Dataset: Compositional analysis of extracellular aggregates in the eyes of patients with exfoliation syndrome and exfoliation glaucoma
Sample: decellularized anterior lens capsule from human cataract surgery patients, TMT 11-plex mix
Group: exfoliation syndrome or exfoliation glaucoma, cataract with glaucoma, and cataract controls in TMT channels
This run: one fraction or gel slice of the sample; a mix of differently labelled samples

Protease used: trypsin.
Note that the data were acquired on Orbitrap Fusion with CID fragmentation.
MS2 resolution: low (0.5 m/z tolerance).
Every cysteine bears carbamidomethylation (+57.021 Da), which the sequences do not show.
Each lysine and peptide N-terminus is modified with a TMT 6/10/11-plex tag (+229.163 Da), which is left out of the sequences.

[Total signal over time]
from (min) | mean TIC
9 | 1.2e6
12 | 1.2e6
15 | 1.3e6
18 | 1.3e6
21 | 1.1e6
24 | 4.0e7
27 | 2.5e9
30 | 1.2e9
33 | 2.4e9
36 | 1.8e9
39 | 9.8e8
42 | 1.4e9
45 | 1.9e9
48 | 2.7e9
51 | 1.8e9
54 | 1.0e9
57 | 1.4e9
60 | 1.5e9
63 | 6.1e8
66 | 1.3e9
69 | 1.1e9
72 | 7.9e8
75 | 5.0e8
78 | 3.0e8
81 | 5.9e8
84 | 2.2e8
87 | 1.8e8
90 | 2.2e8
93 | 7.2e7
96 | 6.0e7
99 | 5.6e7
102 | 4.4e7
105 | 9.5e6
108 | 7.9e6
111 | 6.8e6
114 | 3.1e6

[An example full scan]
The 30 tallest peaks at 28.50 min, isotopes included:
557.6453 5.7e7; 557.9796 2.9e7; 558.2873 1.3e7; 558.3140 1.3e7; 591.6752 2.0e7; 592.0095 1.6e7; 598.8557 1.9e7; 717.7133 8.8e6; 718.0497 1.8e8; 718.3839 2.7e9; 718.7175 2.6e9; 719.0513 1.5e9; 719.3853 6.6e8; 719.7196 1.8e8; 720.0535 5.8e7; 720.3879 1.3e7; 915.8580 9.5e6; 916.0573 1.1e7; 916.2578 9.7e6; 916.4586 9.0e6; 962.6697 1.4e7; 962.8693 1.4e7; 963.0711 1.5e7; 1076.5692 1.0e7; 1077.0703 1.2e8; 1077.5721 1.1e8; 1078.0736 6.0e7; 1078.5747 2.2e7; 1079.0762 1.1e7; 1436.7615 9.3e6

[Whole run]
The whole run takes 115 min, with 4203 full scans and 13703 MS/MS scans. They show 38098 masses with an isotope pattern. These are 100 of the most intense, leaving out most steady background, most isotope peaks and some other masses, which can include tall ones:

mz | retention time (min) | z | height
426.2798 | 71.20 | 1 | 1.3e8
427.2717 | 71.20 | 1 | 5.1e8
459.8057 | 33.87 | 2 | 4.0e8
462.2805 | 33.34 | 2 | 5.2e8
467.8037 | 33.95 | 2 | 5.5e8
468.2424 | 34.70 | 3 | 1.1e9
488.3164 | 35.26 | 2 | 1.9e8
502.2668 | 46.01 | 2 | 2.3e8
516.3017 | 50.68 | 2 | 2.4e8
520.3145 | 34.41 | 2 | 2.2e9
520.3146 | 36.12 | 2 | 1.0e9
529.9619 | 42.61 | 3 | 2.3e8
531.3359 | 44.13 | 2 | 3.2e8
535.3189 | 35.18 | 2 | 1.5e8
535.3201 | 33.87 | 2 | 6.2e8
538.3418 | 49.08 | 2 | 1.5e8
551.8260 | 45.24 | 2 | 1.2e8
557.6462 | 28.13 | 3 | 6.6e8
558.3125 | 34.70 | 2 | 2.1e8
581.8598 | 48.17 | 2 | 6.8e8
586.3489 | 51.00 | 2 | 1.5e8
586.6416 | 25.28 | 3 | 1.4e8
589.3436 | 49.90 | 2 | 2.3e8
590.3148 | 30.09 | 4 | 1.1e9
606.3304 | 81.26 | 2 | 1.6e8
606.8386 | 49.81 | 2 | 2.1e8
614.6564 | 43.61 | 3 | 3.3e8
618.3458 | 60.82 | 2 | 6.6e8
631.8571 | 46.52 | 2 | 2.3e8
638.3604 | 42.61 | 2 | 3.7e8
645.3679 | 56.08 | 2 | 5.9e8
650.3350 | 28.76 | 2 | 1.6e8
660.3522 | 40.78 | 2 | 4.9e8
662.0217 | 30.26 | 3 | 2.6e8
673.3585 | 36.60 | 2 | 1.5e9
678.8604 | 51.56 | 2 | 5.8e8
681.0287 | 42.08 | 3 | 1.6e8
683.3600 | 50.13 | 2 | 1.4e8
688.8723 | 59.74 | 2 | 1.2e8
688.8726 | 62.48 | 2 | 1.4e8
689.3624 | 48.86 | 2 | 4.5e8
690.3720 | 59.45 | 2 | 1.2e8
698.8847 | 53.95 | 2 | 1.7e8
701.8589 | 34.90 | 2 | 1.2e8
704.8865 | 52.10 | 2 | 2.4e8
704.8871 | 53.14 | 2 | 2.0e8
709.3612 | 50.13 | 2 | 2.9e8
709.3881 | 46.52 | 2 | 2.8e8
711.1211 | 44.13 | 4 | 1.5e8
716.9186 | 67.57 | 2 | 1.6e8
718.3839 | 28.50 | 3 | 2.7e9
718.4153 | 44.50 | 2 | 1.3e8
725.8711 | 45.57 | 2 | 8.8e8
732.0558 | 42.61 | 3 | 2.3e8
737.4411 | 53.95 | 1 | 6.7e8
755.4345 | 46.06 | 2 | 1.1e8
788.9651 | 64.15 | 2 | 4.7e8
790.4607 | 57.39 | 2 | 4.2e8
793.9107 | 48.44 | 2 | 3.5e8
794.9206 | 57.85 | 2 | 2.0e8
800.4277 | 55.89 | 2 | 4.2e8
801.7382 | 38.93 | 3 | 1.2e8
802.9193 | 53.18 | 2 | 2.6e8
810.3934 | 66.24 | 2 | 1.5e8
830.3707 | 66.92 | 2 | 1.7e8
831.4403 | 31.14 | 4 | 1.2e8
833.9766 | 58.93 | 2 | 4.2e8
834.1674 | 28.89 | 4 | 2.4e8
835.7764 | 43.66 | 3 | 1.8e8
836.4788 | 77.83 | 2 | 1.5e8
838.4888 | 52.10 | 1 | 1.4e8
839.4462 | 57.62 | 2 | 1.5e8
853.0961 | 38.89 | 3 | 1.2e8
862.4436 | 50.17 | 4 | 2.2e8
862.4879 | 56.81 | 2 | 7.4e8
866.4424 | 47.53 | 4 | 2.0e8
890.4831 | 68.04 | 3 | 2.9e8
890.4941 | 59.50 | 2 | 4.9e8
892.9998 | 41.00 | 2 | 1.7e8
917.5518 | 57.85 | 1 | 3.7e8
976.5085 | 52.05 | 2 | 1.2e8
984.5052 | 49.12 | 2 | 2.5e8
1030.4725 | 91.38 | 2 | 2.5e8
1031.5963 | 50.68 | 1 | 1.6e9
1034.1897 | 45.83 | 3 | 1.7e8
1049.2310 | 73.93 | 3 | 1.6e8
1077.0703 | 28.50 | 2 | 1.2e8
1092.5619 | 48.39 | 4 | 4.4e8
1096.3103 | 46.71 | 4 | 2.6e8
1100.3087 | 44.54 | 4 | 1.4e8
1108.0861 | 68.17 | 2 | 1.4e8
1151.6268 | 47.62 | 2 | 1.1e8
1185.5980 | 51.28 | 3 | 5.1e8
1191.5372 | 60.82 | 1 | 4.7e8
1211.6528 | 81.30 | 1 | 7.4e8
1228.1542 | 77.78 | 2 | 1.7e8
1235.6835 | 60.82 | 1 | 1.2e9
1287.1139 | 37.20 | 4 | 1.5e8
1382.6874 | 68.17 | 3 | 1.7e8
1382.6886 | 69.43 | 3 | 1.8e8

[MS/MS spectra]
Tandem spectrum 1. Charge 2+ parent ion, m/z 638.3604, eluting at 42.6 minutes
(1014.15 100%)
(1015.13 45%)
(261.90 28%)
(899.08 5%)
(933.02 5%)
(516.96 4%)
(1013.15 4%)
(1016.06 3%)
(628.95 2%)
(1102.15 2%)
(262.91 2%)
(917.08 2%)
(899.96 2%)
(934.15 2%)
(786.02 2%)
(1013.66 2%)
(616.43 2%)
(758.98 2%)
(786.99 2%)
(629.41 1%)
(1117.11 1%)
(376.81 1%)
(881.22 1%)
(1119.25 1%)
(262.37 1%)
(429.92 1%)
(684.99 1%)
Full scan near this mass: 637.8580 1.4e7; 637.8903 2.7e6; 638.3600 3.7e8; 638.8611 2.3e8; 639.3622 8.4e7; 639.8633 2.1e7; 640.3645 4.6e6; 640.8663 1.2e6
Peptide candidates:
#1 LSSPATLN[Deamidated]SR (prob. 95%)
Protein: Trypsin (P00761, Sus scrofa), a common contaminant
Fragment annotation:
(1014.15 100%) b8
(1015.13 45%) b8+i
(261.90 28%) y2
(899.08 5%) b7
(933.02 5%) y9
(516.96 4%) b3
(1013.15 4%) ?
(1016.06 3%) ?
(628.95 2%) p-H2O^2
(1102.15 2%) ?
(262.91 2%) ?
(917.08 2%) ?
(899.96 2%) b7+i
(934.15 2%) y9+i
(786.02 2%) ?
(1013.66 2%) ?
(616.43 2%) ?
(758.98 2%) ?
(786.99 2%) ?
(629.41 1%) ?
(1117.11 1%) ?
(376.81 1%) y3
(881.22 1%) ?
(1119.25 1%) ?
(262.37 1%) ?
(429.92 1%) ?
(684.99 1%) ?

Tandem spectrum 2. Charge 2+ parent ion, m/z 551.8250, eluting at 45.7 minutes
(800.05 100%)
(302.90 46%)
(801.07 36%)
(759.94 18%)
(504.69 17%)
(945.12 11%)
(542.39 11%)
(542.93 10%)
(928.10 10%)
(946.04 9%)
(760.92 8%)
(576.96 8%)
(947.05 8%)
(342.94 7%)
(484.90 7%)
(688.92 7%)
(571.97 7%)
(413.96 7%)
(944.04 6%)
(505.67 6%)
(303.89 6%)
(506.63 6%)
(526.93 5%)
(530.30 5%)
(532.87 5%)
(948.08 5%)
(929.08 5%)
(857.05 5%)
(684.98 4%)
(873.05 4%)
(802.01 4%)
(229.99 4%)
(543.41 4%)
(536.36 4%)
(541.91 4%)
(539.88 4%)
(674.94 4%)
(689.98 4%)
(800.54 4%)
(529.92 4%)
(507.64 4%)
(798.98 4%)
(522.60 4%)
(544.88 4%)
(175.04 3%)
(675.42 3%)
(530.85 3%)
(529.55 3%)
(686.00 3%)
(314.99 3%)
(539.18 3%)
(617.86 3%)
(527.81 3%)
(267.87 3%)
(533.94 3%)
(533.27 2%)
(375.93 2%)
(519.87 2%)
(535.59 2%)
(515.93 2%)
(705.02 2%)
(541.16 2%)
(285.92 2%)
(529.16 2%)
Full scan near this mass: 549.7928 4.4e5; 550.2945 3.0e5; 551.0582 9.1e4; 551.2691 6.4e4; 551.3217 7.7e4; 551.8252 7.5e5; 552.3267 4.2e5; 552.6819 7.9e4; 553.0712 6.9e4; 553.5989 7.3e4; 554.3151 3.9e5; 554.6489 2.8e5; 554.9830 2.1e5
Peptide candidates:
#1 LAASLDGAR (prob. 98%)
Protein: Laminin subunit alpha-5 (LAMA5, O15230)
Fragment annotation:
(800.05 100%) b6
(302.90 46%) y3
(801.07 36%) ?
(759.94 18%) y8
(504.69 17%) ?
(945.12 11%) ?
(542.39 11%) p-H2O^2
(542.93 10%) ?
(928.10 10%) b8
(946.04 9%) ?
(760.92 8%) y8+i
(576.96 8%) ?
(947.05 8%) ?
(342.94 7%) b1
(484.90 7%) b3
(688.92 7%) y7
(571.97 7%) b4
(413.96 7%) b2
(944.04 6%) ?
(505.67 6%) ?
(303.89 6%) ?
(506.63 6%) ?
(526.93 5%) ?
(530.30 5%) ?
(532.87 5%) ?
(948.08 5%) ?
(929.08 5%) b8+i
(857.05 5%) b7
(684.98 4%) b5
(873.05 4%) ?
(802.01 4%) ?
(229.99 4%) ?
(543.41 4%) ?
(536.36 4%) ?
(541.91 4%) ?
(539.88 4%) ?
(674.94 4%) ?
(689.98 4%) y7+i
(800.54 4%) ?
(529.92 4%) ?
(507.64 4%) ?
(798.98 4%) ?
(522.60 4%) ?
(544.88 4%) ?
(175.04 3%) ?
(675.42 3%) ?
(530.85 3%) ?
(529.55 3%) ?
(686.00 3%) ?
(314.99 3%) ?
(539.18 3%) ?
(617.86 3%) y6
(527.81 3%) ?
(267.87 3%) ?
(533.94 3%) ?
(533.27 2%) ?
(375.93 2%) ?
(519.87 2%) ?
(535.59 2%) ?
(515.93 2%) ?
(705.02 2%) ?
(541.16 2%) ?
(285.92 2%) ?
(529.16 2%) ?

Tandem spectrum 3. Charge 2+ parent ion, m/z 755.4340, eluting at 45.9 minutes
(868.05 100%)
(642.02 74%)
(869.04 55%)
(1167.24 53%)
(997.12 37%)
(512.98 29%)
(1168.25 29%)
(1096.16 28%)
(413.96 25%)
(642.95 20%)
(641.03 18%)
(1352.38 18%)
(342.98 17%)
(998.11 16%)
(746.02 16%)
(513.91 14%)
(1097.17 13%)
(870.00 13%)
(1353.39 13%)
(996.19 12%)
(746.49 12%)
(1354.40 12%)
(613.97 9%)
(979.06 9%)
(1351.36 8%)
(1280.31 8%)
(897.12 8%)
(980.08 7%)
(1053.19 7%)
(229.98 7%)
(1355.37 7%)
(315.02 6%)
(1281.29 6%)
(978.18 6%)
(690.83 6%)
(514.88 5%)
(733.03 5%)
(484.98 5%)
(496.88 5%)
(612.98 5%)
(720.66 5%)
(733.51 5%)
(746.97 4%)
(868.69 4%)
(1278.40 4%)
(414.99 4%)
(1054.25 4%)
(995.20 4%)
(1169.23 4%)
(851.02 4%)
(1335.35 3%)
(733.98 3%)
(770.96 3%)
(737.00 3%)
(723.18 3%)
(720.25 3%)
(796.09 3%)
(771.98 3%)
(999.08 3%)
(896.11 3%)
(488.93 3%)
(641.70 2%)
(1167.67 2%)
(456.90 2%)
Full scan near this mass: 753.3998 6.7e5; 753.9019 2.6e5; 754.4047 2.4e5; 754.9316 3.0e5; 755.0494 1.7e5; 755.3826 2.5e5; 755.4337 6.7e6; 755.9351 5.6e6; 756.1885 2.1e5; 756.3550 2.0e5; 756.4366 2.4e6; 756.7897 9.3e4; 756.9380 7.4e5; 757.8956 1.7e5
Peptide candidates:
#1 IAVQ[Deamidated]PGTVGPQGR (prob. 95%)
Protein: Collagen alpha-2(IV) chain (COL4A2, P08572)
Fragment annotation:
(868.05 100%) y9
(642.02 74%) b4
(869.04 55%) ?
(1167.24 53%) y12
(997.12 37%) y10
(512.98 29%) b3
(1168.25 29%) ?
(1096.16 28%) y11
(413.96 25%) b2
(642.95 20%) b4+i
(641.03 18%) ?
(1352.38 18%) ?
(342.98 17%) b1
(998.11 16%) y10+i
(746.02 16%) p-H2O^2
(513.91 14%) y5
(1097.17 13%) y11+i
(870.00 13%) ?
(1353.39 13%) ?
(996.19 12%) b8
(746.49 12%) ?
(1354.40 12%) ?
(613.97 9%) a4
(979.06 9%) y10-H2O
(1351.36 8%) ?
(1280.31 8%) ?
(897.12 8%) b7
(980.08 7%) ?
(1053.19 7%) b9
(229.98 7%) ?
(1355.37 7%) ?
(315.02 6%) a1
(1281.29 6%) ?
(978.18 6%) b8-H2O
(690.83 6%) ?
(514.88 5%) y5+i
(733.03 5%) ?
(484.98 5%) a3
(496.88 5%) y5-NH3
(612.98 5%) y6
(720.66 5%) ?
(733.51 5%) ?
(746.97 4%) ?
(868.69 4%) ?
(1278.40 4%) b11
(414.99 4%) b2+i
(1054.25 4%) b9+i
(995.20 4%) ?
(1169.23 4%) ?
(851.02 4%) y9-NH3
(1335.35 3%) b12
(733.98 3%) ?
(770.96 3%) ?
(737.00 3%) ?
(723.18 3%) ?
(720.25 3%) ?
(796.09 3%) b6
(771.98 3%) ?
(999.08 3%) ?
(896.11 3%) ?
(488.93 3%) ?
(641.70 2%) ?
(1167.67 2%) ?
(456.90 2%) y4

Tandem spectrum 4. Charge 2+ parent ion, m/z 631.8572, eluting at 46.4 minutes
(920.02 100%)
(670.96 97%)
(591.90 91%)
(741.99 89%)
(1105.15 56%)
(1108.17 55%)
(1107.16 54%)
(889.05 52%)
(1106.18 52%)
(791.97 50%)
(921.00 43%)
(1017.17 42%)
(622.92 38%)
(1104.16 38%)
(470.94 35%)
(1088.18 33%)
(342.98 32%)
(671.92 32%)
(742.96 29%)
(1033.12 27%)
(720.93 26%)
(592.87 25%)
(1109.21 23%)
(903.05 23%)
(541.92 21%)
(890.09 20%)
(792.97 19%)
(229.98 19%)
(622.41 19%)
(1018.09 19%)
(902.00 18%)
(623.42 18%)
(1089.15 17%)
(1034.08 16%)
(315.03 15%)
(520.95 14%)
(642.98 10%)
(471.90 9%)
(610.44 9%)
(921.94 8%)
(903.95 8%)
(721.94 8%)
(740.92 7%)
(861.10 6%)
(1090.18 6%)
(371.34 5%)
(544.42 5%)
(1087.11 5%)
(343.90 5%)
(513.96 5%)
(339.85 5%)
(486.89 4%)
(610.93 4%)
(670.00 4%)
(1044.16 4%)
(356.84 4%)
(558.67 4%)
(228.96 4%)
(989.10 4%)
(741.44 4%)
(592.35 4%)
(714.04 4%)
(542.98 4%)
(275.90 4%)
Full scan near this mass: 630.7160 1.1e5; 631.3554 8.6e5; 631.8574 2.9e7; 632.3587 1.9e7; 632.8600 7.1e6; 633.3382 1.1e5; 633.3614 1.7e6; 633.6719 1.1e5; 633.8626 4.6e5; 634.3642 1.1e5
Peptide candidates:
#1 LQAEAFQAR (prob. 99%)
Protein: Apolipoprotein E (APOE, P02649)
Fragment annotation:
(920.02 100%) y8
(670.96 97%) b4
(591.90 91%) y5
(741.99 89%) b5
(1105.15 56%) ?
(1108.17 55%) ?
(1107.16 54%) ?
(889.05 52%) b6
(1106.18 52%) ?
(791.97 50%) y7
(921.00 43%) y8+i
(1017.17 42%) b7
(622.92 38%) p-H2O^2
(1104.16 38%) ?
(470.94 35%) b2
(1088.18 33%) b8
(342.98 32%) b1
(671.92 32%) b4+i
(742.96 29%) b5+i
(1033.12 27%) ?
(720.93 26%) y6
(592.87 25%) ?
(1109.21 23%) ?
(903.05 23%) y8-NH3
(541.92 21%) b3
(890.09 20%) b6+i
(792.97 19%) y7+i
(229.98 19%) ?
(622.41 19%) ?
(1018.09 19%) b7+i
(902.00 18%) y8-H2O
(623.42 18%) ?
(1089.15 17%) b8+i
(1034.08 16%) ?
(315.03 15%) ?
(520.95 14%) y4
(642.98 10%) a4
(471.90 9%) b2+i
(610.44 9%) ?
(921.94 8%) ?
(903.95 8%) y8-NH3+i
(721.94 8%) y6+i
(740.92 7%) ?
(861.10 6%) a6
(1090.18 6%) ?
(371.34 5%) ?
(544.42 5%) ?
(1087.11 5%) ?
(343.90 5%) ?
(513.96 5%) a3
(339.85 5%) ?
(486.89 4%) ?
(610.93 4%) ?
(670.00 4%) ?
(1044.16 4%) ?
(356.84 4%) y3-NH3
(558.67 4%) ?
(228.96 4%) ?
(989.10 4%) a7
(741.44 4%) ?
(592.35 4%) ?
(714.04 4%) a5
(542.98 4%) b3+i
(275.90 4%) ?

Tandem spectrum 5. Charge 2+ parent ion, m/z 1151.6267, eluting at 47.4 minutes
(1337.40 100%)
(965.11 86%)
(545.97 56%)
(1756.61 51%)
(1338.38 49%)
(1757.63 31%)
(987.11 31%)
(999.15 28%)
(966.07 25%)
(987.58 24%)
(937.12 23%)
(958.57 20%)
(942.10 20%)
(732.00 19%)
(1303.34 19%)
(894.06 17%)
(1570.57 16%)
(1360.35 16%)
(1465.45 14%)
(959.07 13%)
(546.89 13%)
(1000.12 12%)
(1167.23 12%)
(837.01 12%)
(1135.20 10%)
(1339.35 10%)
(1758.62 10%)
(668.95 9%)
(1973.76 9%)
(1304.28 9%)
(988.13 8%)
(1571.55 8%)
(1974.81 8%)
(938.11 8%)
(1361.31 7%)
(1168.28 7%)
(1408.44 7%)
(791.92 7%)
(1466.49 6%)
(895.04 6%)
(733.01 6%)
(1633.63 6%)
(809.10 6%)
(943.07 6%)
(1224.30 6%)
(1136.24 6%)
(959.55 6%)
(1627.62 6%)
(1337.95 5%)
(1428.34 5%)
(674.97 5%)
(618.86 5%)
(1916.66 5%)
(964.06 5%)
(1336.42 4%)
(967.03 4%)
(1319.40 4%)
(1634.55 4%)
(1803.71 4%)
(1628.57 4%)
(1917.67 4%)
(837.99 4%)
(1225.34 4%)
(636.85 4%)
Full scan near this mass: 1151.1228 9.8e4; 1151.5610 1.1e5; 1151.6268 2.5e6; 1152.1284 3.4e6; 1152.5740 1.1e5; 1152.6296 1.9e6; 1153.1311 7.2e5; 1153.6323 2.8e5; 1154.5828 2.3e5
Peptide candidates:
#1 VGP[Oxidation]P[Oxidation]GPAGAP[Oxidation]GPAGPLGEP[Oxidation]GK (prob. 60%)
#2 VGPP[Oxidation]GP[Oxidation]AGAP[Oxidation]GPAGPLGEP[Oxidation]GK (prob. 10%)
Too few site-determining ions to place the modification firmly.
Protein: Collagen alpha-2(V) chain (COL5A2, P05997), if the peptide is right
Fragment annotation under the best match:
(1337.40 100%) y12
(965.11 86%) b9
(545.97 56%) y3
(1756.61 51%) b18
(1338.38 49%) ?
(1757.63 31%) b18+i
(987.11 31%) y20^2
(999.15 28%) y8
(966.07 25%) b9+i
(987.58 24%) ?
(937.12 23%) a9
(958.57 20%) y19^2
(942.10 20%) y7
(732.00 19%) y5
(1303.34 19%) b13
(894.06 17%) b8
(1570.57 16%) b16
(1360.35 16%) b14
(1465.45 14%) y14
(959.07 13%) ?
(546.89 13%) y3+i
(1000.12 12%) y8+i
(1167.23 12%) y10
(837.01 12%) b7
(1135.20 10%) b11
(1339.35 10%) ?
(1758.62 10%) ?
(668.95 9%) b5 or y12^2
(1973.76 9%) y20
(1304.28 9%) b13+i
(988.13 8%) ?
(1571.55 8%) b16+i
(1974.81 8%) y20+i
(938.11 8%) ?
(1361.31 7%) b14+i
(1168.28 7%) y10+i
(1408.44 7%) y13
(791.92 7%) ?
(1466.49 6%) y14+i
(895.04 6%) b8+i
(733.01 6%) ?
(1633.63 6%) y16
(809.10 6%) a7
(943.07 6%) y7+i
(1224.30 6%) y11
(1136.24 6%) b11+i
(959.55 6%) ?
(1627.62 6%) b17
(1337.95 5%) ?
(1428.34 5%) ?
(674.97 5%) y4
(618.86 5%) ?
(1916.66 5%) y19
(964.06 5%) ?
(1336.42 4%) ?
(967.03 4%) ?
(1319.40 4%) y12-H2O
(1634.55 4%) y16+i
(1803.71 4%) y18
(1628.57 4%) b17+i
(1917.67 4%) y19+i
(837.99 4%) b7+i
(1225.34 4%) y11+i
(636.85 4%) ?

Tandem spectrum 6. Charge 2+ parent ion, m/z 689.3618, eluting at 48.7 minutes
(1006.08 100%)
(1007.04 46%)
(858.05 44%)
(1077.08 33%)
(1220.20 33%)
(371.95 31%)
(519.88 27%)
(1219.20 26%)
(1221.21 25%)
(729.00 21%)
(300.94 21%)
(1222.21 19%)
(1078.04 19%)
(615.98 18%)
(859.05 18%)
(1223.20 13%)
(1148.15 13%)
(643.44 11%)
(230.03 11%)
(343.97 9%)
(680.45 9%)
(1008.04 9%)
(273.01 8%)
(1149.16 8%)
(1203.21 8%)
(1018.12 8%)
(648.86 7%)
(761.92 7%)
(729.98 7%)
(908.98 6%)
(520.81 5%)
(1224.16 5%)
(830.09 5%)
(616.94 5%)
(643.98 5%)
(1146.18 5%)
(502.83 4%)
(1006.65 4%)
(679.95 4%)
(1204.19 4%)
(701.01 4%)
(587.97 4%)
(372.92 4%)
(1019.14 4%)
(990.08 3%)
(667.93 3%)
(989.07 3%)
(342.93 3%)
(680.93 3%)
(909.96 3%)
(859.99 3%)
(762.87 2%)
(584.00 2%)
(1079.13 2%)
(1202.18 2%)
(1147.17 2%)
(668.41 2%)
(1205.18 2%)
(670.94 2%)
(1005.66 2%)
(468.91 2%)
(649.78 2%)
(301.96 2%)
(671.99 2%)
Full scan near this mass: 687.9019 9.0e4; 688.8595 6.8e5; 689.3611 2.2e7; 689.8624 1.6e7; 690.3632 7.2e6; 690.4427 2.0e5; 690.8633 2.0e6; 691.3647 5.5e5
Peptide candidates:
#1 AAPFLECQGR (prob. 99%)
Protein: Collagen alpha-4(IV) chain (COL4A4, P53420)
Fragment annotation:
(1006.08 100%) y8
(1007.04 46%) ?
(858.05 44%) b6
(1077.08 33%) y9
(1220.20 33%) ?
(371.95 31%) b2
(519.88 27%) y4
(1219.20 26%) ?
(1221.21 25%) ?
(729.00 21%) b5
(300.94 21%) b1
(1222.21 19%) ?
(1078.04 19%) y9+i
(615.98 18%) b4
(859.05 18%) b6+i
(1223.20 13%) ?
(1148.15 13%) ?
(643.44 11%) ?
(230.03 11%) ?
(343.97 9%) a2
(680.45 9%) ?
(1008.04 9%) ?
(273.01 8%) a1
(1149.16 8%) ?
(1203.21 8%) b9
(1018.12 8%) b7
(648.86 7%) y5
(761.92 7%) y6
(729.98 7%) b5+i
(908.98 6%) y7
(520.81 5%) y4+i
(1224.16 5%) ?
(830.09 5%) ?
(616.94 5%) b4+i
(643.98 5%) ?
(1146.18 5%) b8
(502.83 4%) y4-NH3
(1006.65 4%) ?
(679.95 4%) ?
(1204.19 4%) b9+i
(701.01 4%) ?
(587.97 4%) a4
(372.92 4%) b2+i
(1019.14 4%) b7+i
(990.08 3%) ?
(667.93 3%) ?
(989.07 3%) y8-NH3
(342.93 3%) y3-NH3
(680.93 3%) ?
(909.96 3%) y7+i
(859.99 3%) ?
(762.87 2%) y6+i
(584.00 2%) ?
(1079.13 2%) ?
(1202.18 2%) ?
(1147.17 2%) b8+i
(668.41 2%) ?
(1205.18 2%) ?
(670.94 2%) ?
(1005.66 2%) ?
(468.91 2%) b3
(649.78 2%) y5+i
(301.96 2%) ?
(671.99 2%) ?

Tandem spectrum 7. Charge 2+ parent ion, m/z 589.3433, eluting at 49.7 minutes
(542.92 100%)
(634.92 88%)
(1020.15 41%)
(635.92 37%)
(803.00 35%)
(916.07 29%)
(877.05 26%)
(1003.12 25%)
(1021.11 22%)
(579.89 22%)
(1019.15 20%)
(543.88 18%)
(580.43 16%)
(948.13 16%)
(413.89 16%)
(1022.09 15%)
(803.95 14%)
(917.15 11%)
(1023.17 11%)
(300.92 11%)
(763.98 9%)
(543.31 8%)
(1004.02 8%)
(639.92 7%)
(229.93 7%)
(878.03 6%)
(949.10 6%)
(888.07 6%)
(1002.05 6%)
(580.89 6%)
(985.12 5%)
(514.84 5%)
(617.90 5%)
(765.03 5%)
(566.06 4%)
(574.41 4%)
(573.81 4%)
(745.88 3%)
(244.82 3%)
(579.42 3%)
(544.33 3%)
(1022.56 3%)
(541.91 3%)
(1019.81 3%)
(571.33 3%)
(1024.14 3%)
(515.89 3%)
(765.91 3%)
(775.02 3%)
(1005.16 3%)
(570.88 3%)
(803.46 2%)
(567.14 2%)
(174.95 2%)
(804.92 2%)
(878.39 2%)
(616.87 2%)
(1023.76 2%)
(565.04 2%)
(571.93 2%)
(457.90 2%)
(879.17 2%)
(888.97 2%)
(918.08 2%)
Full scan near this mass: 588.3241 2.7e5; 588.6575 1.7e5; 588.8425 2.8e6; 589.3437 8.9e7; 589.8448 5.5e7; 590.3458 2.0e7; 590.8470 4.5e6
Peptide candidates:
#1 ALEPYISR (prob. 99%)
Protein: Collagen alpha-3(IV) chain (COL4A3, Q01955)
Fragment annotation:
(542.92 100%) b3
(634.92 88%) y5
(1020.15 41%) ?
(635.92 37%) y5+i
(803.00 35%) b5
(916.07 29%) b6
(877.05 26%) y7
(1003.12 25%) b7
(1021.11 22%) ?
(579.89 22%) p-H2O^2
(1019.15 20%) ?
(543.88 18%) ?
(580.43 16%) ?
(948.13 16%) ?
(413.89 16%) b2
(1022.09 15%) ?
(803.95 14%) ?
(917.15 11%) b6+i
(1023.17 11%) ?
(300.92 11%) b1
(763.98 9%) y6
(543.31 8%) ?
(1004.02 8%) b7+i
(639.92 7%) b4
(229.93 7%) ?
(878.03 6%) y7+i
(949.10 6%) ?
(888.07 6%) ?
(1002.05 6%) ?
(580.89 6%) ?
(985.12 5%) b7-H2O
(514.84 5%) a3
(617.90 5%) y5-NH3
(765.03 5%) y6+i
(566.06 4%) ?
(574.41 4%) ?
(573.81 4%) ?
(745.88 3%) ?
(244.82 3%) y2-NH3
(579.42 3%) ?
(544.33 3%) ?
(1022.56 3%) ?
(541.91 3%) ?
(1019.81 3%) ?
(571.33 3%) ?
(1024.14 3%) ?
(515.89 3%) ?
(765.91 3%) ?
(775.02 3%) a5
(1005.16 3%) ?
(570.88 3%) ?
(803.46 2%) ?
(567.14 2%) ?
(174.95 2%) ?
(804.92 2%) ?
(878.39 2%) ?
(616.87 2%) ?
(1023.76 2%) ?
(565.04 2%) ?
(571.93 2%) ?
(457.90 2%) ?
(879.17 2%) ?
(888.97 2%) ?
(918.08 2%) ?

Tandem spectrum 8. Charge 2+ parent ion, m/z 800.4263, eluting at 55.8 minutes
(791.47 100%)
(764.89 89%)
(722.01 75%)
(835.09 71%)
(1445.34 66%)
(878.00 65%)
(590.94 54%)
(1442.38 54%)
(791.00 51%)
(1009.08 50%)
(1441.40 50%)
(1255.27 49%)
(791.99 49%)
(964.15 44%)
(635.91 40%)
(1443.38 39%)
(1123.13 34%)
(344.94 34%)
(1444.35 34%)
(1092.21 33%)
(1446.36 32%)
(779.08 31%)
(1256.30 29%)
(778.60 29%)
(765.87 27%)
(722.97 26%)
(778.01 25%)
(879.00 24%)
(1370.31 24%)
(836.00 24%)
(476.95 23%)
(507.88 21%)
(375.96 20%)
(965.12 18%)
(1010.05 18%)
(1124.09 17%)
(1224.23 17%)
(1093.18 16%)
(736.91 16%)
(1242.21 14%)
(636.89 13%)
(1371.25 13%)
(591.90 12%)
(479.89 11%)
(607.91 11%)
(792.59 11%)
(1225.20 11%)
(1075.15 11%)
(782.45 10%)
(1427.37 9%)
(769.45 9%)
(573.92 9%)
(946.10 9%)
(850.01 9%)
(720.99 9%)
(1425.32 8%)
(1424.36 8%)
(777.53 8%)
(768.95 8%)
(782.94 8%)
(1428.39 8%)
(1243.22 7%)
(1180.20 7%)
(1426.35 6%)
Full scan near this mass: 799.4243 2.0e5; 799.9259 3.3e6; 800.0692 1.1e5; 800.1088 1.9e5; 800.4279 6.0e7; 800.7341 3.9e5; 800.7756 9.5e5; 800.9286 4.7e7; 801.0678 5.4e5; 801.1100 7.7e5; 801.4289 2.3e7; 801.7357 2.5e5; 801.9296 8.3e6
Peptide candidates:
#1 DYQELMNTK (prob. 99%)
Protein: Keratin, type II cytoskeletal 1 (KRT1, P04264) (or a close relative), a common contaminant
Fragment annotation:
(791.47 100%) ?
(764.89 89%) b4
(722.01 75%) y4
(835.09 71%) y5
(1445.34 66%) ?
(878.00 65%) b5
(590.94 54%) y3
(1442.38 54%) ?
(791.00 51%) p-H2O^2
(1009.08 50%) b6
(1441.40 50%) ?
(1255.27 49%) y8
(791.99 49%) ?
(964.15 44%) y6
(635.91 40%) b3
(1443.38 39%) ?
(1123.13 34%) b7
(344.94 34%) b1
(1444.35 34%) ?
(1092.21 33%) y7
(1446.36 32%) ?
(779.08 31%) ?
(1256.30 29%) y8+i
(778.60 29%) ?
(765.87 27%) b4+i
(722.97 26%) y4+i
(778.01 25%) ?
(879.00 24%) b5+i
(1370.31 24%) ?
(836.00 24%) y5+i
(476.95 23%) y2
(507.88 21%) b2
(375.96 20%) y1
(965.12 18%) y6+i
(1010.05 18%) b6+i
(1124.09 17%) b7+i
(1224.23 17%) b8
(1093.18 16%) y7+i
(736.91 16%) ?
(1242.21 14%) ?
(636.89 13%) b3+i
(1371.25 13%) ?
(591.90 12%) y3+i
(479.89 11%) a2
(607.91 11%) a3
(792.59 11%) ?
(1225.20 11%) b8+i
(1075.15 11%) y7-NH3
(782.45 10%) ?
(1427.37 9%) ?
(769.45 9%) ?
(573.92 9%) y3-NH3
(946.10 9%) y6-H2O
(850.01 9%) ?
(720.99 9%) ?
(1425.32 8%) ?
(1424.36 8%) ?
(777.53 8%) ?
(768.95 8%) ?
(782.94 8%) ?
(1428.39 8%) ?
(1243.22 7%) ?
(1180.20 7%) ?
(1426.35 6%) ?

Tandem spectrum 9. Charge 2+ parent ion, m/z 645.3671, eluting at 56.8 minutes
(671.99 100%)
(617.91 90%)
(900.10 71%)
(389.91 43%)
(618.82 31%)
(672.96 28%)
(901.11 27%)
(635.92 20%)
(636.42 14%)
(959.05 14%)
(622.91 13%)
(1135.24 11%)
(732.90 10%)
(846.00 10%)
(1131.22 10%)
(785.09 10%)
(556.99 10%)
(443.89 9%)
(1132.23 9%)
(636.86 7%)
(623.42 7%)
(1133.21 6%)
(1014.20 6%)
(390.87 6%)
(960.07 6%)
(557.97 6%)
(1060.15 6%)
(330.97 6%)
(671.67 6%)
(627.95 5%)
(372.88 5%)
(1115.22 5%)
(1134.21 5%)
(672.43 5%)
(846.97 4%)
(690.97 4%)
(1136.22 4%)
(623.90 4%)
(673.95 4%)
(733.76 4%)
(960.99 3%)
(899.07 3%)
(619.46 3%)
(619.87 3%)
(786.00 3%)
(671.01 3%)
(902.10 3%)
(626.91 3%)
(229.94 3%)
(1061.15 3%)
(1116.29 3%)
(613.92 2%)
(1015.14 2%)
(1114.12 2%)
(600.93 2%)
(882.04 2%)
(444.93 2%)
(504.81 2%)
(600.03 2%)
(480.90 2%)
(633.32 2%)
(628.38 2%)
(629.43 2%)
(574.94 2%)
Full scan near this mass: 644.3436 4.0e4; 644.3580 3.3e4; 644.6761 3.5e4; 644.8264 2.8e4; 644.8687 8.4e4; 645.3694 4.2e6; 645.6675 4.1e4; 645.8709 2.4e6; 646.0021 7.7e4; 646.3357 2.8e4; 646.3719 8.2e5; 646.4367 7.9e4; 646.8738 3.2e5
Peptide candidates:
#1 TLLDIDNTR (prob. 99%)
Protein: Keratin, type I cytoskeletal 9 (KRT9, P35527) (or a close relative), a common contaminant
Fragment annotation:
(671.99 100%) b4
(617.91 90%) y5
(900.10 71%) b6
(389.91 43%) y3
(618.82 31%) y5+i
(672.96 28%) ?
(901.11 27%) b6+i
(635.92 20%) p-H2O^2
(636.42 14%) ?
(959.05 14%) y8
(622.91 13%) ?
(1135.24 11%) ?
(732.90 10%) y6
(846.00 10%) y7
(1131.22 10%) ?
(785.09 10%) b5
(556.99 10%) b3
(443.89 9%) b2
(1132.23 9%) ?
(636.86 7%) ?
(623.42 7%) ?
(1133.21 6%) ?
(1014.20 6%) b7
(390.87 6%) y3+i
(960.07 6%) y8+i
(557.97 6%) ?
(1060.15 6%) ?
(330.97 6%) b1
(671.67 6%) ?
(627.95 5%) ?
(372.88 5%) y3-NH3
(1115.22 5%) b8
(1134.21 5%) ?
(672.43 5%) ?
(846.97 4%) y7+i
(690.97 4%) ?
(1136.22 4%) ?
(623.90 4%) ?
(673.95 4%) ?
(733.76 4%) y6+i
(960.99 3%) ?
(899.07 3%) ?
(619.46 3%) ?
(619.87 3%) ?
(786.00 3%) b5+i
(671.01 3%) ?
(902.10 3%) ?
(626.91 3%) ?
(229.94 3%) ?
(1061.15 3%) ?
(1116.29 3%) b8+i
(613.92 2%) ?
(1015.14 2%) b7+i
(1114.12 2%) ?
(600.93 2%) y5-NH3
(882.04 2%) b6-H2O
(444.93 2%) b2+i
(504.81 2%) y4
(600.03 2%) y5-H2O
(480.90 2%) ?
(633.32 2%) ?
(628.38 2%) ?
(629.43 2%) ?
(574.94 2%) ?

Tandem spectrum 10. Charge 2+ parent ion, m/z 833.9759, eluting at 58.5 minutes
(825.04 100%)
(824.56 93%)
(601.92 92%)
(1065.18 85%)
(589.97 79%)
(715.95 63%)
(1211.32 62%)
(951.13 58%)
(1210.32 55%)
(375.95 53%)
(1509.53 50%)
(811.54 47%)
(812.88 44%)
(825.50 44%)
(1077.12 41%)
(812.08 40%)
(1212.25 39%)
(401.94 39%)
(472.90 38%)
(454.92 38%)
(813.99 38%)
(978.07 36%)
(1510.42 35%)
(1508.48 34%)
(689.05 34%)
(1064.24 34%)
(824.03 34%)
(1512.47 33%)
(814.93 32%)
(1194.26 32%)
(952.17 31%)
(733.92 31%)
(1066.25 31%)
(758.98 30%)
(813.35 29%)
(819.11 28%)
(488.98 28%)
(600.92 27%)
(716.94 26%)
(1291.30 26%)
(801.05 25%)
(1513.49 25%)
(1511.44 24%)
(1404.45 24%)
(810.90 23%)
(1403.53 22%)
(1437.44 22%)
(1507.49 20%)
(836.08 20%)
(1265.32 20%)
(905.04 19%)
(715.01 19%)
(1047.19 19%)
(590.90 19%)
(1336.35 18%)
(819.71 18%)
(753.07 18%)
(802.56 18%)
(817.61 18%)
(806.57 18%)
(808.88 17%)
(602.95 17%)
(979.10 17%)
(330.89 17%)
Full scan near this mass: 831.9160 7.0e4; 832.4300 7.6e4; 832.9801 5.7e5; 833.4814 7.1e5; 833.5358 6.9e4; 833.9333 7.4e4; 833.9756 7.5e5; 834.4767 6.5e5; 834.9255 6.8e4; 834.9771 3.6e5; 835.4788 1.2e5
Peptide candidates:
#1 TAAENDFVTLK (prob. 99%)
Protein: Keratin, type II cytoskeletal 2 epidermal (KRT2, P35908) (or a close relative), a common contaminant
Fragment annotation:
(825.04 100%) ?
(824.56 93%) p-H2O^2
(601.92 92%) b4
(1065.18 85%) y7
(589.97 79%) y3
(715.95 63%) b5
(1211.32 62%) ?
(951.13 58%) y6
(1210.32 55%) ?
(375.95 53%) y1
(1509.53 50%) ?
(811.54 47%) ?
(812.88 44%) ?
(825.50 44%) ?
(1077.12 41%) b8
(812.08 40%) ?
(1212.25 39%) ?
(401.94 39%) b2
(472.90 38%) b3
(454.92 38%) b3-H2O
(813.99 38%) ?
(978.07 36%) b7
(1510.42 35%) ?
(1508.48 34%) ?
(689.05 34%) y4
(1064.24 34%) ?
(824.03 34%) ?
(1512.47 33%) ?
(814.93 32%) ?
(1194.26 32%) y8
(952.17 31%) y6+i
(733.92 31%) ?
(1066.25 31%) y7+i
(758.98 30%) ?
(813.35 29%) ?
(819.11 28%) y5-NH3
(488.98 28%) y2
(600.92 27%) ?
(716.94 26%) b5+i
(1291.30 26%) b10
(801.05 25%) ?
(1513.49 25%) ?
(1511.44 24%) ?
(1404.45 24%) ?
(810.90 23%) ?
(1403.53 22%) ?
(1437.44 22%) ?
(1507.49 20%) ?
(836.08 20%) y5
(1265.32 20%) y9
(905.04 19%) ?
(715.01 19%) ?
(1047.19 19%) y7-H2O
(590.90 19%) y3+i
(1336.35 18%) y10
(819.71 18%) ?
(753.07 18%) ?
(802.56 18%) ?
(817.61 18%) ?
(806.57 18%) ?
(808.88 17%) ?
(602.95 17%) b4+i
(979.10 17%) b7+i
(330.89 17%) b1

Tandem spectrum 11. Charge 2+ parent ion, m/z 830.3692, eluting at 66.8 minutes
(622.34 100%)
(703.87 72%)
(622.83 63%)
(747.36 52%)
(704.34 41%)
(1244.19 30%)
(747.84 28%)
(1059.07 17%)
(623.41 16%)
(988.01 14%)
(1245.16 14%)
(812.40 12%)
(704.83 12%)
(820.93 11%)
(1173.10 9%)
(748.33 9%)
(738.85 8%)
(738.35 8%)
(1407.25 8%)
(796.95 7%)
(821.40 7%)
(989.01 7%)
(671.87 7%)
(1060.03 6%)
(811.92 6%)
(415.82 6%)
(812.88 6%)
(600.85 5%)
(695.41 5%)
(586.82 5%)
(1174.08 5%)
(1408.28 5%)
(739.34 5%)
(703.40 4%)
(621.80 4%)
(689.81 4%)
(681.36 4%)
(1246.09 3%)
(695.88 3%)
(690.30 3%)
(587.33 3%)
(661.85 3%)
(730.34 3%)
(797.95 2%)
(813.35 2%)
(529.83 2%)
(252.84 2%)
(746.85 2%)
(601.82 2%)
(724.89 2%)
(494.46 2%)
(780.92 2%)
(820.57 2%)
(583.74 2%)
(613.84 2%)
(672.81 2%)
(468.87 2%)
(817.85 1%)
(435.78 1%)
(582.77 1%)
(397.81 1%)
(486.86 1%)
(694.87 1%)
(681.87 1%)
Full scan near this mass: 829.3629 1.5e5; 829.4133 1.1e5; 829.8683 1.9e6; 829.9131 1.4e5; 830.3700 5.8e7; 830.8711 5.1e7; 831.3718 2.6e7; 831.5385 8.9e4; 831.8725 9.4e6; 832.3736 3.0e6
Peptide candidates:
#1 GTCNYYANAYSF (prob. 85%)
Protein: Collagen alpha-1(IV) chain (COL4A1, P02462)
Fragment annotation:
(622.34 100%) ?
(703.87 72%) ?
(622.83 63%) ?
(747.36 52%) ?
(704.34 41%) ?
(1244.19 30%) b9
(747.84 28%) ?
(1059.07 17%) b7
(623.41 16%) ?
(988.01 14%) b6
(1245.16 14%) b9+i
(812.40 12%) ?
(704.83 12%) ?
(820.93 11%) p-H2O^2
(1173.10 9%) b8
(748.33 9%) ?
(738.85 8%) ?
(738.35 8%) ?
(1407.25 8%) b10
(796.95 7%) a5
(821.40 7%) ?
(989.01 7%) b6+i
(671.87 7%) y6
(1060.03 6%) b7+i
(811.92 6%) ?
(415.82 6%) y3
(812.88 6%) ?
(600.85 5%) y5
(695.41 5%) ?
(586.82 5%) ?
(1174.08 5%) b8+i
(1408.28 5%) b10+i
(739.34 5%) ?
(703.40 4%) ?
(621.80 4%) ?
(689.81 4%) ?
(681.36 4%) ?
(1246.09 3%) ?
(695.88 3%) ?
(690.30 3%) ?
(587.33 3%) ?
(661.85 3%) b4
(730.34 3%) ?
(797.95 2%) ?
(813.35 2%) ?
(529.83 2%) b3-H2O
(252.84 2%) y2
(746.85 2%) ?
(601.82 2%) y5+i
(724.89 2%) ?
(494.46 2%) ?
(780.92 2%) ?
(820.57 2%) ?
(583.74 2%) ?
(613.84 2%) ?
(672.81 2%) y6+i
(468.87 2%) ?
(817.85 1%) ?
(435.78 1%) ?
(582.77 1%) ?
(397.81 1%) ?
(486.86 1%) y4
(694.87 1%) ?
(681.87 1%) ?

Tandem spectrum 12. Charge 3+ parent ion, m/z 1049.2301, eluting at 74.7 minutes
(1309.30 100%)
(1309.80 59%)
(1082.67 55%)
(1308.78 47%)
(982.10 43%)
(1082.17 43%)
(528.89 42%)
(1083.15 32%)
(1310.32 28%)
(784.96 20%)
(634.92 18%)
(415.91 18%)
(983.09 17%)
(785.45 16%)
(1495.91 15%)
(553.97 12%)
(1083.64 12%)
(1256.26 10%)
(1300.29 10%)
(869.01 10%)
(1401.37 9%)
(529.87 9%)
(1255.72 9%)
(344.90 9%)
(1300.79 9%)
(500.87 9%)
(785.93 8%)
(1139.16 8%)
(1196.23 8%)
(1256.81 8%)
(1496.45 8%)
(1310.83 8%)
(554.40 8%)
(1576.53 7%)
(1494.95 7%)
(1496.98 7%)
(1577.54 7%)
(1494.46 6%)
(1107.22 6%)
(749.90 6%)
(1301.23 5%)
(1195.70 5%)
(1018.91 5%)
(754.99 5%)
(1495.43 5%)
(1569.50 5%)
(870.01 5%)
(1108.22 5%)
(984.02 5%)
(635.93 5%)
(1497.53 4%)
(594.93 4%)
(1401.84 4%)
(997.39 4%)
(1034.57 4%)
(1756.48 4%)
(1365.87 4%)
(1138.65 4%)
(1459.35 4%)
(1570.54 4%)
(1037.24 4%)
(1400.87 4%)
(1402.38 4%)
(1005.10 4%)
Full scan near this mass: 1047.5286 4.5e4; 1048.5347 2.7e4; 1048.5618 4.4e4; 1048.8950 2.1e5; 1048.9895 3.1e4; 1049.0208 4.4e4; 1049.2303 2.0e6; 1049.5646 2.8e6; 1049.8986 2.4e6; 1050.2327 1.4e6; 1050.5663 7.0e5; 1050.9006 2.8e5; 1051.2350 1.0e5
Peptide candidates:
#1 DAIPENLPPLTADFAEDKDVCK (prob. 90%)
Protein: Albumin (ALB, P02769, Bos taurus), a common contaminant
Fragment annotation:
(1309.30 100%) y19^2
(1309.80 59%) ?
(1082.67 55%) y15^2
(1308.78 47%) ?
(982.10 43%) b7
(1082.17 43%) ?
(528.89 42%) b3
(1083.15 32%) ?
(1310.32 28%) ?
(784.96 20%) y9^2
(634.92 18%) y3
(415.91 18%) b2
(983.09 17%) b7+i
(785.45 16%) ?
(1495.91 15%) ?
(553.97 12%) y5^2
(1083.64 12%) ?
(1256.26 10%) b19^2
(1300.29 10%) y19-NH3^2 or y19-H2O^2
(869.01 10%) b6
(1401.37 9%) y21^2
(529.87 9%) b3+i
(1255.72 9%) ?
(344.90 9%) b1
(1300.79 9%) ?
(500.87 9%) a3
(785.93 8%) ?
(1139.16 8%) y16^2
(1196.23 8%) y17^2
(1256.81 8%) ?
(1496.45 8%) ?
(1310.83 8%) ?
(554.40 8%) ?
(1576.53 7%) b13
(1494.95 7%) ?
(1496.98 7%) ?
(1577.54 7%) b13+i
(1494.46 6%) ?
(1107.22 6%) y5
(749.90 6%) ?
(1301.23 5%) ?
(1195.70 5%) ?
(1018.91 5%) ?
(754.99 5%) b5
(1495.43 5%) ?
(1569.50 5%) y9
(870.01 5%) b6+i
(1108.22 5%) y5+i
(984.02 5%) ?
(635.93 5%) y3+i
(1497.53 4%) ?
(594.93 4%) ?
(1401.84 4%) ?
(997.39 4%) ?
(1034.57 4%) ?
(1756.48 4%) ?
(1365.87 4%) ?
(1138.65 4%) ?
(1459.35 4%) ?
(1570.54 4%) y9+i
(1037.24 4%) ?
(1400.87 4%) ?
(1402.38 4%) ?
(1005.10 4%) ?

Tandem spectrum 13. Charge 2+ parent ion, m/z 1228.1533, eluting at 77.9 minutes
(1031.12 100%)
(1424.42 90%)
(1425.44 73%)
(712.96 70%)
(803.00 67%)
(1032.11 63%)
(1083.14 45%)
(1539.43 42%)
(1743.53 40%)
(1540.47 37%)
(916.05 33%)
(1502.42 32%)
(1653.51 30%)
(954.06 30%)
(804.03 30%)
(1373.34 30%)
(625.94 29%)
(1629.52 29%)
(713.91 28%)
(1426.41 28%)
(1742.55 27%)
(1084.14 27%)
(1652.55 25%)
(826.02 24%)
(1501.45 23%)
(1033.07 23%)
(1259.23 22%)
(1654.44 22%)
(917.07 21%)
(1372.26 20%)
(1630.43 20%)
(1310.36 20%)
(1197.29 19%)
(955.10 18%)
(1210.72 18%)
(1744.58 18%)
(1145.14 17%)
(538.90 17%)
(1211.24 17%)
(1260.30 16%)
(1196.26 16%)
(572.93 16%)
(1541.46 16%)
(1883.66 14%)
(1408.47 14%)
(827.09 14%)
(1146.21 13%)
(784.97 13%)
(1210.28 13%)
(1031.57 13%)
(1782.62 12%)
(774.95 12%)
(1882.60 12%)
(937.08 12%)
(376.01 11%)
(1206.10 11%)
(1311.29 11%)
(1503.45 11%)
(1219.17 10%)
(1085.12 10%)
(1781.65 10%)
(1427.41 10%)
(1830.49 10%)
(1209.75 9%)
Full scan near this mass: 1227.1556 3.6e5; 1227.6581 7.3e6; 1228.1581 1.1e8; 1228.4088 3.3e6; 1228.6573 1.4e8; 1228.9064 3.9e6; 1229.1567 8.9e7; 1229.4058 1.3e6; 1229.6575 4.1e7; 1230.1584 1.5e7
Peptide candidates:
#1 ELTTEIDNNIEQISSYK (prob. 99%)
Protein: Keratin, type I cytoskeletal 10 (KRT10, P13645) (or a close relative), a common contaminant
Fragment annotation:
(1031.12 100%) b7
(1424.42 90%) y10
(1425.44 73%) y10+i
(712.96 70%) y4
(803.00 67%) b5
(1032.11 63%) ?
(1083.14 45%) y7
(1539.43 42%) y11
(1743.53 40%) ?
(1540.47 37%) y11+i
(916.05 33%) b6
(1502.42 32%) ?
(1653.51 30%) y12+i
(954.06 30%) y6
(804.03 30%) b5+i
(1373.34 30%) ?
(625.94 29%) y3
(1629.52 29%) b12
(713.91 28%) y4+i
(1426.41 28%) ?
(1742.55 27%) b13
(1084.14 27%) y7+i
(1652.55 25%) y12
(826.02 24%) y5
(1501.45 23%) b11
(1033.07 23%) ?
(1259.23 22%) b9
(1654.44 22%) ?
(917.07 21%) b6+i
(1372.26 20%) b10
(1630.43 20%) b12+i
(1310.36 20%) y9
(1197.29 19%) ?
(955.10 18%) y6+i
(1210.72 18%) ?
(1744.58 18%) ?
(1145.14 17%) b8
(538.90 17%) y2
(1211.24 17%) ?
(1260.30 16%) b9+i
(1196.26 16%) y8
(572.93 16%) b3
(1541.46 16%) ?
(1883.66 14%) y14+i
(1408.47 14%) ?
(827.09 14%) y5+i
(1146.21 13%) b8+i
(784.97 13%) b5-H2O
(1210.28 13%) ?
(1031.57 13%) ?
(1782.62 12%) y13+i
(774.95 12%) a5
(1882.60 12%) y14
(937.08 12%) y6-NH3
(376.01 11%) y1
(1206.10 11%) ?
(1311.29 11%) y9+i
(1503.45 11%) ?
(1219.17 10%) ?
(1085.12 10%) ?
(1781.65 10%) y13
(1427.41 10%) ?
(1830.49 10%) ?
(1209.75 9%) ?

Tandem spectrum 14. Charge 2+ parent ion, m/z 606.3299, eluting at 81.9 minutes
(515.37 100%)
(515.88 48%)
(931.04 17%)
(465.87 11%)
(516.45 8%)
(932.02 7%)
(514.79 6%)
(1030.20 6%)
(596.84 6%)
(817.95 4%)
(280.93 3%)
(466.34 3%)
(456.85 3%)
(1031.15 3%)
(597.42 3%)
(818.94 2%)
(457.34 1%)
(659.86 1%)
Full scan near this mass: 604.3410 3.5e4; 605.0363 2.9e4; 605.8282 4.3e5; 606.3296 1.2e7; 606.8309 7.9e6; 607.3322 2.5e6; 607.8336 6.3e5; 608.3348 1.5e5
Peptide candidates:
#1 EGPFGTLVY (prob. 85%)
Protein: Metalloproteinase inhibitor 3 (TIMP3, P35625)
Fragment annotation:
(515.37 100%) ?
(515.88 48%) ?
(931.04 17%) b7
(465.87 11%) ?
(516.45 8%) ?
(932.02 7%) b7+i
(514.79 6%) ?
(1030.20 6%) b8
(596.84 6%) p-H2O^2
(817.95 4%) b6
(280.93 3%) y2
(466.34 3%) ?
(456.85 3%) ?
(1031.15 3%) b8+i
(597.42 3%) ?
(818.94 2%) b6+i
(457.34 1%) ?
(659.86 1%) b4

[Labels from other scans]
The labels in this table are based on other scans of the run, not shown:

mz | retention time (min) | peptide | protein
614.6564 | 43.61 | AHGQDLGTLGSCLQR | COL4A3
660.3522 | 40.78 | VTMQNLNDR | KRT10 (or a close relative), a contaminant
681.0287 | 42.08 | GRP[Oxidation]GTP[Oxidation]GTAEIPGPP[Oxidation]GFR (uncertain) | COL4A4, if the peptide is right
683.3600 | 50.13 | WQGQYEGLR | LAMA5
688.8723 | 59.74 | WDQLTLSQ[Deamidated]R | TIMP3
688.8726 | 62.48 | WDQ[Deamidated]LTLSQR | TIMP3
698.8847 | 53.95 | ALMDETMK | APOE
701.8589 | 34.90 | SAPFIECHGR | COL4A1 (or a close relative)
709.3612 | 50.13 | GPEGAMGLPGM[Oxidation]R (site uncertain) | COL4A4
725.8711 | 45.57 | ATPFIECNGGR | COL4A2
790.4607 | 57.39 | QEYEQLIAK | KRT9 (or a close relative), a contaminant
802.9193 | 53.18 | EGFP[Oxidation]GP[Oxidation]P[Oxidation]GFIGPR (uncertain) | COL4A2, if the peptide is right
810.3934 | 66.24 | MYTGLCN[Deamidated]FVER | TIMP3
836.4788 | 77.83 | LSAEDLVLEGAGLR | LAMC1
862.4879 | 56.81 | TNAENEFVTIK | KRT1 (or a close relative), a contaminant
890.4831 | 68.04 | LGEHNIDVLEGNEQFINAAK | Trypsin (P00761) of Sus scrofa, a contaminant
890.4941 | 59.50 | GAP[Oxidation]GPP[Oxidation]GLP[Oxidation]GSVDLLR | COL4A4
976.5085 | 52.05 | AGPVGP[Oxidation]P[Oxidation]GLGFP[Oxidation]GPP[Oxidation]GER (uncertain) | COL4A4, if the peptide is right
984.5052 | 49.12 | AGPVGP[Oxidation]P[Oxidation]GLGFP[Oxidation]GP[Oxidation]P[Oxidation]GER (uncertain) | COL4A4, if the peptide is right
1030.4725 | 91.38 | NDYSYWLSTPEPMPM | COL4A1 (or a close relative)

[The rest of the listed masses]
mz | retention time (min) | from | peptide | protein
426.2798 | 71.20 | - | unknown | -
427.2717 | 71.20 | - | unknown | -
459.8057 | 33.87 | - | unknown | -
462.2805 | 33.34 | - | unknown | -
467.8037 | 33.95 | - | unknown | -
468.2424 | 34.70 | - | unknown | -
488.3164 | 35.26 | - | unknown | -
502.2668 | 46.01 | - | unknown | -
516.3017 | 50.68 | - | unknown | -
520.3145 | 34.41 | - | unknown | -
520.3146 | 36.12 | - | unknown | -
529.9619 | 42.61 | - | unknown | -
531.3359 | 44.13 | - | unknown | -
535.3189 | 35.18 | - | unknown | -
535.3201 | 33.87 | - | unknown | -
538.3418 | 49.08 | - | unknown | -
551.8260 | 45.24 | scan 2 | LAASLDGAR | LAMA5
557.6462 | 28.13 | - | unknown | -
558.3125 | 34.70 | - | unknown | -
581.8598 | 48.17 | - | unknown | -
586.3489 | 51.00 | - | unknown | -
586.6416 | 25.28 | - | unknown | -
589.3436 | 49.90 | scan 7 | ALEPYISR | COL4A3
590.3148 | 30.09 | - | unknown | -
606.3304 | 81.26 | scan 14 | EGPFGTLVY | TIMP3
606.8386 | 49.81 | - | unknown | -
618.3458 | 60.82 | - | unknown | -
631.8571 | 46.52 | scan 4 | LQAEAFQAR | APOE
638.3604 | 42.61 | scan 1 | LSSPATLN[Deamidated]SR | Trypsin (P00761) of Sus scrofa, a contaminant
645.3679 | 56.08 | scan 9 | TLLDIDNTR | KRT9 (or a close relative), a contaminant
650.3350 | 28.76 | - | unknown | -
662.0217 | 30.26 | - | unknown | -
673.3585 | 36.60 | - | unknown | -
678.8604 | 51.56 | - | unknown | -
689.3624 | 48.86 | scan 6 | AAPFLECQGR | COL4A4
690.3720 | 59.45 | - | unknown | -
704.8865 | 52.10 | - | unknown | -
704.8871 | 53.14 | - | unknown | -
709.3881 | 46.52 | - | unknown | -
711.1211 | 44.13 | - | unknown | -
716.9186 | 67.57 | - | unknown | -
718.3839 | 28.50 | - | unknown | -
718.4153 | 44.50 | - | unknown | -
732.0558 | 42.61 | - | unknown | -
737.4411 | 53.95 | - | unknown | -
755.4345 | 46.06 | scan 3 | IAVQ[Deamidated]PGTVGPQGR | COL4A2
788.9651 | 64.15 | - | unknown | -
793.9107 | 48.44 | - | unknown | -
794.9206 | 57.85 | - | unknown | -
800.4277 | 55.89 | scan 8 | DYQELMNTK | KRT1 (or a close relative), a contaminant
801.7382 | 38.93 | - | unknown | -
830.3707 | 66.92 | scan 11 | GTCNYYANAYSF | COL4A1
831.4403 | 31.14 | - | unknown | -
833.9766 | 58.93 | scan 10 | TAAENDFVTLK | KRT2 (or a close relative), a contaminant
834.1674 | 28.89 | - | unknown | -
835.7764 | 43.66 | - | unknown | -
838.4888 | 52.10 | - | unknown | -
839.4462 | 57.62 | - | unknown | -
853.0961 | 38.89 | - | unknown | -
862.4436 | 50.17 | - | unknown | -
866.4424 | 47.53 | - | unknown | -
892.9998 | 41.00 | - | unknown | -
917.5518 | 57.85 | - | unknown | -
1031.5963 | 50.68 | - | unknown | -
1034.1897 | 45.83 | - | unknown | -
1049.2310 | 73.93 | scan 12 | DAIPENLPPLTADFAEDKDVCK | ALB of Bos taurus, a contaminant
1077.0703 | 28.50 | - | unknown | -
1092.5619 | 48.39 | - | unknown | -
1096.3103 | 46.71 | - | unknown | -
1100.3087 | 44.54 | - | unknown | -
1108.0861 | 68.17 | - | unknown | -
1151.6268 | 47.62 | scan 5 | VGP[Oxidation]P[Oxidation]GPAGAP[Oxidation]GPAGPLGEP[Oxidation]GK (uncertain) | COL5A2, if the peptide is right
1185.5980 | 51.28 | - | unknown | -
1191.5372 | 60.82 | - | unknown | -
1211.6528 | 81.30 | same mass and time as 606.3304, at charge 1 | EGPFGTLVY | TIMP3
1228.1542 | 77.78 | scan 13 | ELTTEIDNNIEQISSYK | KRT10 (or a close relative), a contaminant
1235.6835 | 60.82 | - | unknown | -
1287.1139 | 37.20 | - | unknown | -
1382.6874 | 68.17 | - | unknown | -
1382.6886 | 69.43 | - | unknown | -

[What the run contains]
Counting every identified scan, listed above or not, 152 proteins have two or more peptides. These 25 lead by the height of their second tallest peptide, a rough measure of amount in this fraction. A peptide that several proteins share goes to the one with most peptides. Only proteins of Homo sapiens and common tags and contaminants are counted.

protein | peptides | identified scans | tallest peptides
Keratin, type I cytoskeletal 9 (KRT9, P35527), a common contaminant | 24 | 52 | 5.9e8 5.2e8 4.2e8
Keratin, type I cytoskeletal 10 (KRT10, P13645), a common contaminant | 27 | 64 | 4.9e8 4.5e8 1.7e8
Collagen alpha-4(IV) chain (COL4A4, P53420) | 18 | 44 | 4.9e8 4.5e8 2.9e8
Keratin, type II cytoskeletal 1 (KRT1, P04264), a common contaminant | 31 | 57 | 7.4e8 4.2e8 3.3e7
Collagen alpha-3(IV) chain (COL4A3, Q01955) | 9 | 24 | 1.1e9 3.3e8 2.3e8
Trypsin (P00761, Sus scrofa), a common contaminant | 11 | 28 | 3.7e8 2.9e8 9.8e6
Collagen alpha-2(IV) chain (COL4A2, P08572) | 40 | 78 | 8.8e8 2.6e8 1.1e8
Collagen alpha-1(IV) chain (COL4A1, P02462) | 22 | 61 | 2.5e8 1.7e8 1.2e8
Apolipoprotein E (APOE, P02649) | 10 | 25 | 2.3e8 1.7e8 4.1e7
Albumin (ALB, P02769, Bos taurus), a common contaminant | 18 | 26 | 4.3e8 1.6e8 2.7e7
Metalloproteinase inhibitor 3 (TIMP3, P35625) | 17 | 53 | 1.6e8 1.5e8 1.4e8
Laminin subunit alpha-5 (LAMA5, O15230) | 43 | 71 | 1.4e8 1.2e8 7.6e7
Basement membrane-specific heparan sulfate proteoglycan core protein (HSPG2, P98160) | 26 | 34 | 8.8e7 8.3e7 7.0e7
Laminin subunit beta-2 (LAMB2, P55268) | 22 | 36 | 8.5e7 7.8e7 5.0e7
Keratin, type II cytoskeletal 2 epidermal (KRT2, P35908), a common contaminant | 21 | 32 | 4.2e8 4.8e7 3.5e7
Laminin subunit gamma-1 (LAMC1, P11047) | 24 | 51 | 1.5e8 4.3e7 2.8e7
Alpha-1-antiproteinase (SERPINA1, P34955, Bos taurus), a common contaminant | 4 | 7 | 6.0e7 4.2e7 3.6e7
Fibrillin-1 (FBN1, P35555) | 19 | 25 | 3.2e7 3.1e7 1.7e7
Lysyl oxidase homolog 1 (LOXL1, Q08397) | 8 | 14 | 6.3e7 3.0e7 7.7e6
Keratin, type II cytoskeletal 6A (KRT6A, P02538), a common contaminant | 10 | 13 | 5.9e7 2.8e7 1.4e7
Vitronectin (VTN, P04004) | 8 | 24 | 6.1e7 2.6e7 2.4e7
Nidogen-1 (NID1, P14543) | 15 | 17 | 3.3e7 2.5e7 1.6e7
Transforming growth factor-beta-induced protein ig-h3 (TGFBI, Q15582) | 7 | 10 | 3.3e7 2.5e7 6.4e6
Clusterin (CLU, P10909) | 24 | 69 | 3.0e7 2.3e7 1.1e7
Keratin, type II cytoskeletal 5 (KRT5, P13647), a common contaminant | 5 | 8 | 2.5e7 1.8e7 9.4e6